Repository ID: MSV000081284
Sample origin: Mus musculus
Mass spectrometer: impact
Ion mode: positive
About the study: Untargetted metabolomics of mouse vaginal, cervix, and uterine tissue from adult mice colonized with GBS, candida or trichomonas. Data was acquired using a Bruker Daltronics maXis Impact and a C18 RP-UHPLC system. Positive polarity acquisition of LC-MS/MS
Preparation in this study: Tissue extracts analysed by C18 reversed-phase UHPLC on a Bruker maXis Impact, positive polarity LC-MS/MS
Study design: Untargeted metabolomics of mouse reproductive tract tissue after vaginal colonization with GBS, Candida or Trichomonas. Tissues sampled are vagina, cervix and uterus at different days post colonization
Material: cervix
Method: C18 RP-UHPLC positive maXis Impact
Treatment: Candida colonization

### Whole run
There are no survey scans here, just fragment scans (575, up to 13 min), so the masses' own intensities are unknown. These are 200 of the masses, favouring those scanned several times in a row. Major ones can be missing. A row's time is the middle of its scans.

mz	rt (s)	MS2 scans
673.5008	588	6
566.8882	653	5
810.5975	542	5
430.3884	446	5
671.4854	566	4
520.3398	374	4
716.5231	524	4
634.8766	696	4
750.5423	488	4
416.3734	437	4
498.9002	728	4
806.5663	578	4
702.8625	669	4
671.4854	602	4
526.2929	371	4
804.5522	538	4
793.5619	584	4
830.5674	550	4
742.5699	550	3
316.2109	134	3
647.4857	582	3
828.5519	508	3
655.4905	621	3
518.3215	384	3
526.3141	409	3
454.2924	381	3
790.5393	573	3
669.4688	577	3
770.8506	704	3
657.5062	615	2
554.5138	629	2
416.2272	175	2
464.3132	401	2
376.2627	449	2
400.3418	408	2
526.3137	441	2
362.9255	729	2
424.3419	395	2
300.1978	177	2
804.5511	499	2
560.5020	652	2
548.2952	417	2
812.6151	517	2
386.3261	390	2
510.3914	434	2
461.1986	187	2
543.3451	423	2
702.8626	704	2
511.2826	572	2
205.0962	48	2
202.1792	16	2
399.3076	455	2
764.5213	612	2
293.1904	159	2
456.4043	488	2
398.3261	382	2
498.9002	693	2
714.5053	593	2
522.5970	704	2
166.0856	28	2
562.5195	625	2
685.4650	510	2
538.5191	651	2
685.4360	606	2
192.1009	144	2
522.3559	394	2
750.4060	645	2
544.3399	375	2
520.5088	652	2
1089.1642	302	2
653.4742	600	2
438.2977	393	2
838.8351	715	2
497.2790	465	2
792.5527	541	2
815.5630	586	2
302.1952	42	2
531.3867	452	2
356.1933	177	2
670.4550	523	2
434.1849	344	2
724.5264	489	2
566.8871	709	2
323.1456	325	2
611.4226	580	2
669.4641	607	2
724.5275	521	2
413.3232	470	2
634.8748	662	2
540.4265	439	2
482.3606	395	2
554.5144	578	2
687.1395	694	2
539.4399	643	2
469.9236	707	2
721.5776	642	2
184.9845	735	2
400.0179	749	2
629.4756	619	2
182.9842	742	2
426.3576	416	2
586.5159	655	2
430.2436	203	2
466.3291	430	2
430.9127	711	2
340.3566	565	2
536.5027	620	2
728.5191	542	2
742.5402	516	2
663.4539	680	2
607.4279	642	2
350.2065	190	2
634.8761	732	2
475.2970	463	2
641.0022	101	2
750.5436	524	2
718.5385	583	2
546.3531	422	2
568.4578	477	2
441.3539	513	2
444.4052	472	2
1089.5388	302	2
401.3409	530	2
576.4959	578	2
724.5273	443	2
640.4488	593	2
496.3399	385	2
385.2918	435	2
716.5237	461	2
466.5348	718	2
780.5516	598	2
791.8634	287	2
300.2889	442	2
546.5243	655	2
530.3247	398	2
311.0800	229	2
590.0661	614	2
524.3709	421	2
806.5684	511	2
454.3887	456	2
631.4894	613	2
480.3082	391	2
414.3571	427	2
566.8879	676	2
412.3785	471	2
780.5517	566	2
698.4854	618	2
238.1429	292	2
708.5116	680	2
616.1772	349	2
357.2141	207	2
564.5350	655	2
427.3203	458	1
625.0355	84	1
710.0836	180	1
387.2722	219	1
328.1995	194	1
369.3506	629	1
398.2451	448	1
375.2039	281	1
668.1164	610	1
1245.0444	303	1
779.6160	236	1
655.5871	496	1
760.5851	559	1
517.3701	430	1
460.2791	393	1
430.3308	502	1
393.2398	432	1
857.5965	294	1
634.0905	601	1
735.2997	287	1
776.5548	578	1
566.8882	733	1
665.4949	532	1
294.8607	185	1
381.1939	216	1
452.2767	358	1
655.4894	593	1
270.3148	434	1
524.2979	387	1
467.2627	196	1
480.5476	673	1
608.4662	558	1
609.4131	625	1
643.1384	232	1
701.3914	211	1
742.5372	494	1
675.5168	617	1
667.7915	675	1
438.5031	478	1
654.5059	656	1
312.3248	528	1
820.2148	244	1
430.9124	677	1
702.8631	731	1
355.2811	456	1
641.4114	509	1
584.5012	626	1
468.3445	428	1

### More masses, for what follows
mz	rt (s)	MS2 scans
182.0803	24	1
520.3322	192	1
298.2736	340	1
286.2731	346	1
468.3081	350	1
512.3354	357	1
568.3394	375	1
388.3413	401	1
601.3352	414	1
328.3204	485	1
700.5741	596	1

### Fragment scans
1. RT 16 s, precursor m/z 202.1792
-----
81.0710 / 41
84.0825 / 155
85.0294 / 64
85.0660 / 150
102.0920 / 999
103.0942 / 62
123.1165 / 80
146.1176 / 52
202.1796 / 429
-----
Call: Neutral formula C11H23NO2 ([M+H]+); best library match 4-Hydroxy-1-(2-hydroxyethyl)-2,2,6,6-tetramethylpiperidine, SMILES CC1(C)CC(O)CC(C)(C)N1CCO. No standard was run, so an isomer is possible.
Peak formulas, by exact mass: 202.1796 C11H24NO2+ precursor | 146.1176 C7H16NO2+ | 123.1165 C9H15+ | 102.0920 C5H12NO+

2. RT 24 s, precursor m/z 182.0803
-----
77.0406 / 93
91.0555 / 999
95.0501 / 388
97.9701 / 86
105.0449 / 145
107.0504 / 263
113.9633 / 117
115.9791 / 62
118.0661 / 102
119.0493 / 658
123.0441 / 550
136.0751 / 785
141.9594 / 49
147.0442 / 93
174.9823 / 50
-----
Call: Neutral formula C9H11NO3 ([M+H]+); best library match Tyrosine, SMILES NC(Cc1ccc(O)cc1)C(=O)O. Regioisomers cannot be ruled out by MS2.
Peak formulas, by exact mass: 136.0751 C8H10NO+ tyrosine immonium | 123.0441 C7H7O2+ | 119.0493 C8H7O+

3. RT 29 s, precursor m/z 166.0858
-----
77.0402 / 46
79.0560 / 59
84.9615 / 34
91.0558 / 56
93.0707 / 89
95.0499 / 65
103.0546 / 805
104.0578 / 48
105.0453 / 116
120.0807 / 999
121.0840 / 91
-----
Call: Level 2: Phenylalanine | C9H11NO2 | [M+H]+ | NC(Cc1ccccc1)C(=O)O.
Peak formulas, by exact mass: 120.0807 C8H10N+ phenylalanine immonium | 103.0546 C8H7+ | 95.0499 C6H7O+ | 93.0707 C7H9+

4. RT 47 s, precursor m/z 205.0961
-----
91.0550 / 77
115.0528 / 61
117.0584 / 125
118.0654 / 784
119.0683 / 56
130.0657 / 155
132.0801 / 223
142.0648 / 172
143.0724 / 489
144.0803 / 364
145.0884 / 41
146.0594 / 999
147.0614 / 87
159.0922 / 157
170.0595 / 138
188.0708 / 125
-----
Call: Tryptophan, C11H12N2O2, [M+H]+, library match (level 2). SMILES NC(Cc1c[nH]c2ccccc12)C(=O)O.
Peak formulas, by exact mass: 188.0708 C11H10NO2+ | 170.0595 C11H8NO+ | 159.0922 C10H11N2+ tryptophan immonium | 146.0594 C9H8NO+ | 144.0803 C10H10N+ | 143.0724 C10H9N+• | 142.0648 C10H8N+ | 132.0801 C9H10N+ | 130.0657 C9H8N+ indolylmethyl (quinolinium) | 118.0654 C8H8N+ | 91.0550 C7H7+

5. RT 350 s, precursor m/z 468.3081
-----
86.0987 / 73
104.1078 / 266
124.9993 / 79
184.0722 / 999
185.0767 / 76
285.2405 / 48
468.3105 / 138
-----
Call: Level 3: LPC 14:0 | C22H46NO7P | [M+H]+.
Peak formulas, by exact mass: 468.3105 C22H47NO7P+ precursor | 285.2405 C17H33O3+ | 184.0722 C5H15NO4P+ | 124.9993 C2H6O4P+ | 104.1078 C5H14NO+

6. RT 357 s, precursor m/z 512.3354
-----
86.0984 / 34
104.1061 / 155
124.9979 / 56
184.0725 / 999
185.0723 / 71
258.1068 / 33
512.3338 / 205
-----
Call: Tentatively the lipid LPC 16:0;O (C24H50NO8P, [M+H]+).
Peak formulas, by exact mass: 512.3338 C24H51NO8P+ precursor | 184.0725 C5H15NO4P+ | 104.1061 C5H14NO+

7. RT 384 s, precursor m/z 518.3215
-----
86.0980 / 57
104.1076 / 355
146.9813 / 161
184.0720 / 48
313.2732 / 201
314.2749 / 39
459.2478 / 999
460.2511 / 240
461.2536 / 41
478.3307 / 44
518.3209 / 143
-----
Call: Level 3: C24H50NO7P | [M+Na]+ | LPC 16:0 or isomer. Branching and the place of the chain on the backbone are not determined.
Peak formulas, by exact mass: 459.2478 C21H41NaO7P+ | 313.2732 C19H37O3+ | 146.9813 C2H5NaO4P+ | 104.1076 C5H14NO+

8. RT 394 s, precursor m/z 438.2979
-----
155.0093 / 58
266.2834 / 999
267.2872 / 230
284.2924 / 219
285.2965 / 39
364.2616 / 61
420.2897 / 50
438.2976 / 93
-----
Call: Lipid LPE O-16:1 (C21H44NO6P, [M+H]+), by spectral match. Double-bond position and branching are not determined.
Peak formulas, by exact mass: 438.2976 C21H45NO6P+ precursor | 364.2616 C18H39NO4P+ | 266.2834 C18H36N+ | 155.0093 C3H8O5P+

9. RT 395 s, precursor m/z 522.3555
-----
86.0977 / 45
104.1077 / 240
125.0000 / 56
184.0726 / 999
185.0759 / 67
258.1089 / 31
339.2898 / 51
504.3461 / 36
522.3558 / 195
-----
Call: LPC 18:1, C26H52NO7P, [M+H]+; lysophosphatidylcholine by its class-specific fragments. Double-bond position and branching are not determined.
Peak formulas, by exact mass: 522.3558 C26H53NO7P+ precursor | 339.2898 C21H39O3+ | 184.0726 C5H15NO4P+ | 125.0000 C2H6O4P+ | 104.1077 C5H14NO+

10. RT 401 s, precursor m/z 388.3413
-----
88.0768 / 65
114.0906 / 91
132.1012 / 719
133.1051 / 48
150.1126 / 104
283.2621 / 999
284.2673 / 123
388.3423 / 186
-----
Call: Likely 2-[bis(2-hydroxyethyl)amino]ethyl hexadecanoate, CCCCCCCCCCCCCCCC(=O)OCCN(CCO)CCO or a close isomer (C22H45NO4, [M+H]+).
Peak formulas, by exact mass: 388.3423 C22H46NO4+ precursor | 283.2621 C18H35O2+ | 150.1126 C6H16NO3+ | 132.1012 C6H14NO2+ | 114.0906 C6H12NO+

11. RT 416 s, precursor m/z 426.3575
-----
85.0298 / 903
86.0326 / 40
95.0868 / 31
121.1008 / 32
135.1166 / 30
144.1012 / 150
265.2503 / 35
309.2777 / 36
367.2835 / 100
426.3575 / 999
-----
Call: [M+H]+ of CAR 18:1, C25H47NO4; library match, given at the level the spectrum supports. The chain is known only by its carbons and double bonds.
Peak formulas, by exact mass: 426.3575 C25H48NO4+ precursor | 367.2835 C22H39O4+ | 144.1012 C7H14NO2+ | 135.1166 C10H15+

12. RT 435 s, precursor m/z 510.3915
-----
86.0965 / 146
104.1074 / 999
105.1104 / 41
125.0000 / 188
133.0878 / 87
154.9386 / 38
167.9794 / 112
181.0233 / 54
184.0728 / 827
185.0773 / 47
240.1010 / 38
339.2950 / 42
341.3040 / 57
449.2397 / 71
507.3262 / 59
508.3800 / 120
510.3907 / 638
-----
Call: Tentative: LPC O-18:0 (C26H56NO6P, [M+H]+). The spectrum gives chain length, not branching or attachment site.
Peak formulas, by exact mass: 510.3907 C26H57NO6P+ precursor | 184.0728 C5H15NO4P+ | 125.0000 C2H6O4P+ | 104.1074 C5H14NO+

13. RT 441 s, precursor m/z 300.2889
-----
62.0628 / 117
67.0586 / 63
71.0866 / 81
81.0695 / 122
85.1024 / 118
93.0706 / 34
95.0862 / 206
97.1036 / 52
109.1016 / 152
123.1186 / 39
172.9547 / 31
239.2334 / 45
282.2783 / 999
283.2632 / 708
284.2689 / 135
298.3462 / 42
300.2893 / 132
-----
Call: [M+H]+ of C18H37NO2. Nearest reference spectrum Palmitoylethanolamide, CCCCCCCCCCCCCCCC(=O)NCCO; the fit is partial, so an isomer is as likely. Branching and double-bond position are not determined by this spectrum.
Peak formulas, by exact mass: 300.2893 C18H38NO2+ precursor | 283.2632 C18H35O2+ | 282.2783 C18H36NO+

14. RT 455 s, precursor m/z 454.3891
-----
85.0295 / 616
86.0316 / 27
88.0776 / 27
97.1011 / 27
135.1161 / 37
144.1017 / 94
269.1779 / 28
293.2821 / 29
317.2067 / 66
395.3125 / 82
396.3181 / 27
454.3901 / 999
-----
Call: [M+H]+ of CAR 20:1, C27H51NO4 (rule-based lipid annotation). Double-bond position and branching are not determined.
Peak formulas, by exact mass: 454.3901 C27H52NO4+ precursor | 293.2821 C20H37O+ | 144.1017 C7H14NO2+ | 135.1161 C10H15+ | 97.1011 C7H13+

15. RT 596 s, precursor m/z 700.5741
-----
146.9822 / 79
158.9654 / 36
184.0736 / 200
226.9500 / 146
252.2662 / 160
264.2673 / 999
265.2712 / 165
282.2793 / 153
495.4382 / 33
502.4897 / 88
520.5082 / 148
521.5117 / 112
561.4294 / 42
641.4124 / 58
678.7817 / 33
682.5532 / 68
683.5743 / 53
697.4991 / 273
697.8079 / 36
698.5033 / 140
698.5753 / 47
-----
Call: Level 3: HexCer 18:1;O2/16:0 | C40H77NO8 | [M+H]+.
Peak formulas, by exact mass: 520.5082 C34H66NO2+ | 282.2793 C18H36NO+ | 264.2673 C18H34N+

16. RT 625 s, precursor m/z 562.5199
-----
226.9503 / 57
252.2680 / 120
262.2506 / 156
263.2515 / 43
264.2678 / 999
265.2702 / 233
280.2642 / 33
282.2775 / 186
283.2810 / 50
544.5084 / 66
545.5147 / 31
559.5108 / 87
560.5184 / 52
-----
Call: The fragments point to ceramide: Cer 18:1;O2/18:2, C36H67NO3, [M+H]+. Double-bond positions are not determined.
Peak formulas, by exact mass: 544.5084 C36H66NO2+ | 282.2775 C18H36NO+ | 264.2678 C18H34N+ | 252.2680 C17H34N+

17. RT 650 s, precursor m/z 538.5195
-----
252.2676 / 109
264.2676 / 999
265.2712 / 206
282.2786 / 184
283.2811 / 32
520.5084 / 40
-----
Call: The fragments point to ceramide: Cer 18:1;O2/16:0, C34H67NO3, [M+H]+.
Peak formulas, by exact mass: 520.5084 C34H66NO2+ | 282.2786 C18H36NO+ | 264.2676 C18H34N+ | 252.2676 C17H34N+

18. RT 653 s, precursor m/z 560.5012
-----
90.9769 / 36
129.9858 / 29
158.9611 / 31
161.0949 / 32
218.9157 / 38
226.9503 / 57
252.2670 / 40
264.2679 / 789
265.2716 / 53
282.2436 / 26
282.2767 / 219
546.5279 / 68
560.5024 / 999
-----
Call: Appears at about the same time as scan 17, and the two masses fit one molecule, C34H67NO3, as [M+H]+ there and [M+Na]+ here. Likely the lipid Cer 34:1;O2 (C34H67NO3, [M+Na]+). Another ion of the same compound would help confirm this.
Peak formulas, by exact mass: 560.5024 C34H67NNaO3+ precursor | 264.2679 C18H34N+ | 252.2670 C17H34N+ | 161.0949 C11H13O+

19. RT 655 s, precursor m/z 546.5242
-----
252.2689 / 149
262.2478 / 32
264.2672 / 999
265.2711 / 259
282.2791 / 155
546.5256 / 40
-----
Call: [M+H-H2O]+ of Cer 18:1;O2/18:1, C36H69NO3 (rule-based lipid annotation).
Peak formulas, by exact mass: 546.5256 C36H68NO2+ precursor | 282.2791 C18H36NO+ | 264.2672 C18H34N+ | 252.2689 C17H34N+

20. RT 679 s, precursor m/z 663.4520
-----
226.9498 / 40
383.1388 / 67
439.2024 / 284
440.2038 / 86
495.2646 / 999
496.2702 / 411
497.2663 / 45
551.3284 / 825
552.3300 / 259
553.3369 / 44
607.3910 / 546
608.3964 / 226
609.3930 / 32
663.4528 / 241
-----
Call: Tris(2,4-di-tert-butylphenyl)phosphate, C42H63O4P, [M+H]+, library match (level 2). SMILES CC(C)(C)c1ccc(OP(=O)(Oc2ccc(C(C)(C)C)cc2C(C)(C)C)Oc2ccc(C(C)(C)C)cc2C(C)(C)C)c(C(C)(C)C)c1.
Peak formulas, by exact mass: 663.4528 C42H64O4P+ precursor | 607.3910 C38H56O4P+ | 551.3284 C34H48O4P+ | 495.2646 C30H40O4P+ | 439.2024 C26H32O4P+ | 383.1388 C22H24O4P+

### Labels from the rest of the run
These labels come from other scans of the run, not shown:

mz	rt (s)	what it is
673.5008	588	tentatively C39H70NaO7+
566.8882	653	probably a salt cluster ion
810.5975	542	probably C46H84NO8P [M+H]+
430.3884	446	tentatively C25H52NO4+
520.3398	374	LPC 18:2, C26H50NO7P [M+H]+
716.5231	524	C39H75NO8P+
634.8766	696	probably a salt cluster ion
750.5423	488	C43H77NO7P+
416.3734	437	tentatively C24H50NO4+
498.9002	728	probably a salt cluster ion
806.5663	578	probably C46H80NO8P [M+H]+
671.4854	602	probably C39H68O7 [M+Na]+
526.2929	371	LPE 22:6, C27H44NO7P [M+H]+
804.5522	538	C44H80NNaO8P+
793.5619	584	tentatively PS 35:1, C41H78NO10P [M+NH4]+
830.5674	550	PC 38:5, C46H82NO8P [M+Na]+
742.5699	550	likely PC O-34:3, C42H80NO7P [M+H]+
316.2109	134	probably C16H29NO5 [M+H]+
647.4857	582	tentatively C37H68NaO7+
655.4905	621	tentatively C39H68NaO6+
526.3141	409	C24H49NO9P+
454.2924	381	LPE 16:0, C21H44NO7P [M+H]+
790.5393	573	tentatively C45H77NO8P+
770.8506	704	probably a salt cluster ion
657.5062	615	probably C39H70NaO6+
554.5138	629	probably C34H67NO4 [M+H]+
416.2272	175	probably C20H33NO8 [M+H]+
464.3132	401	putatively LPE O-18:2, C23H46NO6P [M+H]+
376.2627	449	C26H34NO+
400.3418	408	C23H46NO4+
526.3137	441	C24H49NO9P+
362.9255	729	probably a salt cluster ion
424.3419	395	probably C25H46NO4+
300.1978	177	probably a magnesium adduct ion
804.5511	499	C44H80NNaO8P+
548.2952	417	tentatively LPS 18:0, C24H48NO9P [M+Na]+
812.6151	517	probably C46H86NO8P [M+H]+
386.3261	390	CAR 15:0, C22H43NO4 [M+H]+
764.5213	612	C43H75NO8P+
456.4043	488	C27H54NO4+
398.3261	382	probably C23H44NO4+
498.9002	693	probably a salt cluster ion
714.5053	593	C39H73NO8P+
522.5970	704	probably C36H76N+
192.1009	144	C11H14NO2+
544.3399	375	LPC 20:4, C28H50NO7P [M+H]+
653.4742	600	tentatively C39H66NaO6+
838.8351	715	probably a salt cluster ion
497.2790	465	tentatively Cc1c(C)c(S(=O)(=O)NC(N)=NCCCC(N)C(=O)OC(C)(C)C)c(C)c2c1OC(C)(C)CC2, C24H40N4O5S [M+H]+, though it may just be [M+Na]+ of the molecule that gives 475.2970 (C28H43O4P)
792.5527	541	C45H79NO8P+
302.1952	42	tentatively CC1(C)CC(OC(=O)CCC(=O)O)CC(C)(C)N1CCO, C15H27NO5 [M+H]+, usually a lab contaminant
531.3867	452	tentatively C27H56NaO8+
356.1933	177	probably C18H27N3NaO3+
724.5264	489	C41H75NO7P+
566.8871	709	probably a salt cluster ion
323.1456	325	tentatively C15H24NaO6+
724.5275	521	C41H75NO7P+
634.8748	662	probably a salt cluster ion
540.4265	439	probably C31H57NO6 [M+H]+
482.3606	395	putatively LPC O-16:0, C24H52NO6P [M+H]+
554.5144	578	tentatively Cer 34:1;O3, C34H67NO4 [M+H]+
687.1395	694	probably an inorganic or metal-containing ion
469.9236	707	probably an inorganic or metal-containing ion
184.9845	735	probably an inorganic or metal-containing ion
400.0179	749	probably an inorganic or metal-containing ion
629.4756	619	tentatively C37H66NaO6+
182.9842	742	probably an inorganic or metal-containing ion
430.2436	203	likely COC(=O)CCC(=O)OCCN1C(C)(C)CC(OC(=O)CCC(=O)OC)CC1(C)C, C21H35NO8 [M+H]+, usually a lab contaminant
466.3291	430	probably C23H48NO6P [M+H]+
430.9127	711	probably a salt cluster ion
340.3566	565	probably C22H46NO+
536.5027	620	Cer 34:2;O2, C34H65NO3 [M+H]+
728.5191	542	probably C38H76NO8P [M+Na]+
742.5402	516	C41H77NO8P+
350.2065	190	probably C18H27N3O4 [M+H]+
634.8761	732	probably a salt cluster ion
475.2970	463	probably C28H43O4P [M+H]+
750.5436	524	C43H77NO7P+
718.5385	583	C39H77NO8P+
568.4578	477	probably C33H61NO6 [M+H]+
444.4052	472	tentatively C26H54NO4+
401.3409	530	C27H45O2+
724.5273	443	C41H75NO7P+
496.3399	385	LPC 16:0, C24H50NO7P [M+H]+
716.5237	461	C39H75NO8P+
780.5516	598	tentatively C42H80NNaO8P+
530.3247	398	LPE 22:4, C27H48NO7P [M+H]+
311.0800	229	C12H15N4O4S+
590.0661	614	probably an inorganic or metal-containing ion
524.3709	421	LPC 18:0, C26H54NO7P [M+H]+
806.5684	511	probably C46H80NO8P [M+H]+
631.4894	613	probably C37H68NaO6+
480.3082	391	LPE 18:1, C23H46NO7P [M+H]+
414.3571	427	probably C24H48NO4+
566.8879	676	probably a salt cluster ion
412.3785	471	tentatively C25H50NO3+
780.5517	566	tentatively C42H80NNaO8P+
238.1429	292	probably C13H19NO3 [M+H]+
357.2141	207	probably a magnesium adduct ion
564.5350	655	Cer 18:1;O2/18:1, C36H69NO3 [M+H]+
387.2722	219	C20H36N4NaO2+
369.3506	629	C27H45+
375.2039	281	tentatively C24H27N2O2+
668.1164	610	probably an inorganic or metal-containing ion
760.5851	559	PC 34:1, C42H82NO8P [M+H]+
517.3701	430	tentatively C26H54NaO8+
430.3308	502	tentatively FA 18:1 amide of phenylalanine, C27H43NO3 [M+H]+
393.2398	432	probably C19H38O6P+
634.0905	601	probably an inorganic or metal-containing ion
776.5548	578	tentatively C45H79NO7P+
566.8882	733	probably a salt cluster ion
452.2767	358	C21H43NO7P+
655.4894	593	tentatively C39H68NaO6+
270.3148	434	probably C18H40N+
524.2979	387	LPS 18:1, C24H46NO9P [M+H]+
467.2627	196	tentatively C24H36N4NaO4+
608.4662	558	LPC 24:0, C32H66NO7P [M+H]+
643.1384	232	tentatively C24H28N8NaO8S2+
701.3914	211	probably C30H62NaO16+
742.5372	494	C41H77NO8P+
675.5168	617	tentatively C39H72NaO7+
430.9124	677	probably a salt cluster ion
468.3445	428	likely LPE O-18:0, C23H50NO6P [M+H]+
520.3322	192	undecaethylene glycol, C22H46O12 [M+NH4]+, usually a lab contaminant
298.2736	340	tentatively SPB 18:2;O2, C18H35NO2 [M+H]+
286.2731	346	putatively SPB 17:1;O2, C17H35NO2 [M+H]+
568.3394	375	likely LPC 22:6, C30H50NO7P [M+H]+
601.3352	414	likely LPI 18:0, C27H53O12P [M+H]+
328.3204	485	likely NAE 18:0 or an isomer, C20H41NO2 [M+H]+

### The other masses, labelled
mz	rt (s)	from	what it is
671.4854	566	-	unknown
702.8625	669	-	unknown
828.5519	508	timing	probably [M+Na]+ of the molecule that gives 806.5684 (C46H80NO8P)
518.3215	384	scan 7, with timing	probably [M+Na]+ of the molecule that gives 496.3399 (LPC 16:0)
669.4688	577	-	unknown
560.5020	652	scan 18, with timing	probably [M+Na]+ of the molecule that gives 538.5191 (Cer 18:1;O2/16:0)
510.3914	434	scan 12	tentatively LPC O-18:0 or an isomer, C26H56NO6P [M+H]+
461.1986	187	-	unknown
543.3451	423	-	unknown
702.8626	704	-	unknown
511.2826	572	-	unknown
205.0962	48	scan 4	putatively Tryptophan, C11H12N2O2 [M+H]+
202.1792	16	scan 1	putatively 4-Hydroxy-1-(2-hydroxyethyl)-2,2,6,6-tetramethylpiperidine, C11H23NO2 [M+H]+, usually a lab contaminant
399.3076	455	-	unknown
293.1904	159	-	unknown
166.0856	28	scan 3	putatively Phenylalanine, C9H11NO2 [M+H]+
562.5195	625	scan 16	Cer 18:1;O2/18:2, C36H67NO3 [M+H]+
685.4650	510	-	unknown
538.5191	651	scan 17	Cer 18:1;O2/16:0, C34H67NO3 [M+H]+
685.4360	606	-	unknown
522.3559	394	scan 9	LPC 18:1, C26H52NO7P [M+H]+
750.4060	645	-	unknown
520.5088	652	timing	probably [M+H-H2O]+ of the molecule that gives 538.5191 (Cer 18:1;O2/16:0)
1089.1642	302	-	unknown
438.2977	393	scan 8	putatively LPE O-16:1, C21H44NO6P [M+H]+
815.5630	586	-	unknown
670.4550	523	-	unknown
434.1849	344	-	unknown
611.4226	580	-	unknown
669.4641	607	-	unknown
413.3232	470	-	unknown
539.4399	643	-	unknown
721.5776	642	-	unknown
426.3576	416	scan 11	putatively CAR 18:1, C25H47NO4 [M+H]+
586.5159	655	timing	probably [M+Na]+ of the molecule that gives 564.5350 (Cer 18:1;O2/18:1)
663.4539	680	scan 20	putatively Tris(2,4-di-tert-butylphenyl)phosphate, C42H63O4P [M+H]+, usually a lab contaminant
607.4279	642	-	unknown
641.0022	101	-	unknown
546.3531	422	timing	probably [M+Na]+ of the molecule that gives 524.3709 (LPC 18:0)
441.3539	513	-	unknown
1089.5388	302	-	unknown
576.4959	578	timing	probably [M+Na]+ of the molecule that gives 554.5144 (tentatively Cer 34:1;O3)
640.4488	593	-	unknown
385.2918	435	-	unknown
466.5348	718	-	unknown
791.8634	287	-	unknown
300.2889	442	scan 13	tentatively Palmitoylethanolamide or an isomer, C18H37NO2 [M+H]+
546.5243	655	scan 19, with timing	probably [M+H-H2O]+ of the molecule that gives 564.5350 (Cer 18:1;O2/18:1)
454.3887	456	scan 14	CAR 20:1, C27H51NO4 [M+H]+
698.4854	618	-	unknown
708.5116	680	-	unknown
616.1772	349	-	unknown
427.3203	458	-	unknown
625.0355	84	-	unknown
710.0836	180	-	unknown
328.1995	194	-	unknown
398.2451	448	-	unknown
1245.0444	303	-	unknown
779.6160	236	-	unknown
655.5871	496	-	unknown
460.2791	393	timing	probably [M+Na]+ of the molecule that gives 438.2977 (putatively LPE O-16:1)
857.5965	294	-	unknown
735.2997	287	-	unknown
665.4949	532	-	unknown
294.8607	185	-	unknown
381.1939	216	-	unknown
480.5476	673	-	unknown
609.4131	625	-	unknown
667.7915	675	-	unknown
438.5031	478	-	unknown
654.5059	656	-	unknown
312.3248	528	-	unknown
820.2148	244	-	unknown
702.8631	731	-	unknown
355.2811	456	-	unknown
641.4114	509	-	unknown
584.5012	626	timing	probably [M+Na]+ of the molecule that gives 562.5195 (Cer 18:1;O2/18:2)
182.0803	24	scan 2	putatively Tyrosine, C9H11NO3 [M+H]+
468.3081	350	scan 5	LPC 14:0, C22H46NO7P [M+H]+
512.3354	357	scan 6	tentatively LPC 16:0;O, C24H50NO8P [M+H]+
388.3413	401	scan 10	likely 2-[bis(2-hydroxyethyl)amino]ethyl hexadecanoate or an isomer, C22H45NO4 [M+H]+, usually a lab contaminant
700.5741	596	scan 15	HexCer 18:1;O2/16:0, C40H77NO8 [M+H]+

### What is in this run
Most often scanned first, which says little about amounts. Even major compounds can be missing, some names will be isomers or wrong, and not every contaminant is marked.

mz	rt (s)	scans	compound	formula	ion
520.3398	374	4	LPC 18:2	C26H50NO7P	[M+H]+
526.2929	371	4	LPE 22:6	C27H44NO7P	[M+H]+
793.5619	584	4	tentatively PS 35:1	C41H78NO10P	[M+NH4]+
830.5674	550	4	PC 38:5	C46H82NO8P	[M+Na]+
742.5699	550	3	likely PC O-34:3	C42H80NO7P	[M+H]+
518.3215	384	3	LPC 16:0	C24H50NO7P	probably [M+Na]+
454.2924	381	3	LPE 16:0	C21H44NO7P	[M+H]+
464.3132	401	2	putatively LPE O-18:2	C23H46NO6P	[M+H]+
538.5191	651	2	Cer 18:1;O2/16:0	C34H67NO3	[M+H]+
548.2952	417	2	tentatively LPS 18:0	C24H48NO9P	[M+Na]+
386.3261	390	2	CAR 15:0	C22H43NO4	[M+H]+
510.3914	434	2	tentatively LPC O-18:0 or an isomer	C26H56NO6P	[M+H]+
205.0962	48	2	putatively Tryptophan	C11H12N2O2	[M+H]+
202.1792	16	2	putatively 4-Hydroxy-1-(2-hydroxyethyl)-2,2,6,6-tetramethylpiperidine, usually a lab contaminant	C11H23NO2	[M+H]+
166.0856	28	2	putatively Phenylalanine	C9H11NO2	[M+H]+
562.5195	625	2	Cer 18:1;O2/18:2	C36H67NO3	[M+H]+
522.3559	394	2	LPC 18:1	C26H52NO7P	[M+H]+
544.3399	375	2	LPC 20:4	C28H50NO7P	[M+H]+
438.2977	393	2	putatively LPE O-16:1	C21H44NO6P	[M+H]+
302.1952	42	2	tentatively CC1(C)CC(OC(=O)CCC(=O)O)CC(C)(C)N1CCO, usually a lab contaminant	C15H27NO5	[M+H]+
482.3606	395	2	putatively LPC O-16:0	C24H52NO6P	[M+H]+
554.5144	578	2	tentatively Cer 34:1;O3	C34H67NO4	[M+H]+
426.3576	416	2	putatively CAR 18:1	C25H47NO4	[M+H]+
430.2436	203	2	likely COC(=O)CCC(=O)OCCN1C(C)(C)CC(OC(=O)CCC(=O)OC)CC1(C)C, usually a lab contaminant	C21H35NO8	[M+H]+
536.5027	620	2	Cer 34:2;O2	C34H65NO3	[M+H]+
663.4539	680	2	putatively Tris(2,4-di-tert-butylphenyl)phosphate, usually a lab contaminant	C42H63O4P	[M+H]+
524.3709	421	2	LPC 18:0	C26H54NO7P	[M+H]+
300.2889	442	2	tentatively Palmitoylethanolamide or an isomer	C18H37NO2	[M+H]+
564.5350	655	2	Cer 18:1;O2/18:1	C36H69NO3	[M+H]+
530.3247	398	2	LPE 22:4	C27H48NO7P	[M+H]+
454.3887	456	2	CAR 20:1	C27H51NO4	[M+H]+
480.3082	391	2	LPE 18:1	C23H46NO7P	[M+H]+
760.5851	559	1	PC 34:1	C42H82NO8P	[M+H]+
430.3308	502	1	tentatively FA 18:1 amide of phenylalanine	C27H43NO3	[M+H]+
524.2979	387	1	LPS 18:1	C24H46NO9P	[M+H]+
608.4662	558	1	LPC 24:0	C32H66NO7P	[M+H]+
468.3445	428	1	likely LPE O-18:0	C23H50NO6P	[M+H]+
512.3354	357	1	tentatively LPC 16:0;O	C24H50NO8P	[M+H]+
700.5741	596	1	HexCer 18:1;O2/16:0	C40H77NO8	[M+H]+
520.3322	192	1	undecaethylene glycol, usually a lab contaminant	C22H46O12	[M+NH4]+
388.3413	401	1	likely 2-[bis(2-hydroxyethyl)amino]ethyl hexadecanoate or an isomer, usually a lab contaminant	C22H45NO4	[M+H]+
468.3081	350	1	LPC 14:0	C22H46NO7P	[M+H]+
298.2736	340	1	tentatively SPB 18:2;O2	C18H35NO2	[M+H]+
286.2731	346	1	putatively SPB 17:1;O2	C17H35NO2	[M+H]+
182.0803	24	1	putatively Tyrosine	C9H11NO3	[M+H]+
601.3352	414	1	likely LPI 18:0	C27H53O12P	[M+H]+
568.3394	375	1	likely LPC 22:6	C30H50NO7P	[M+H]+
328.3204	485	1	likely NAE 18:0 or an isomer	C20H41NO2	[M+H]+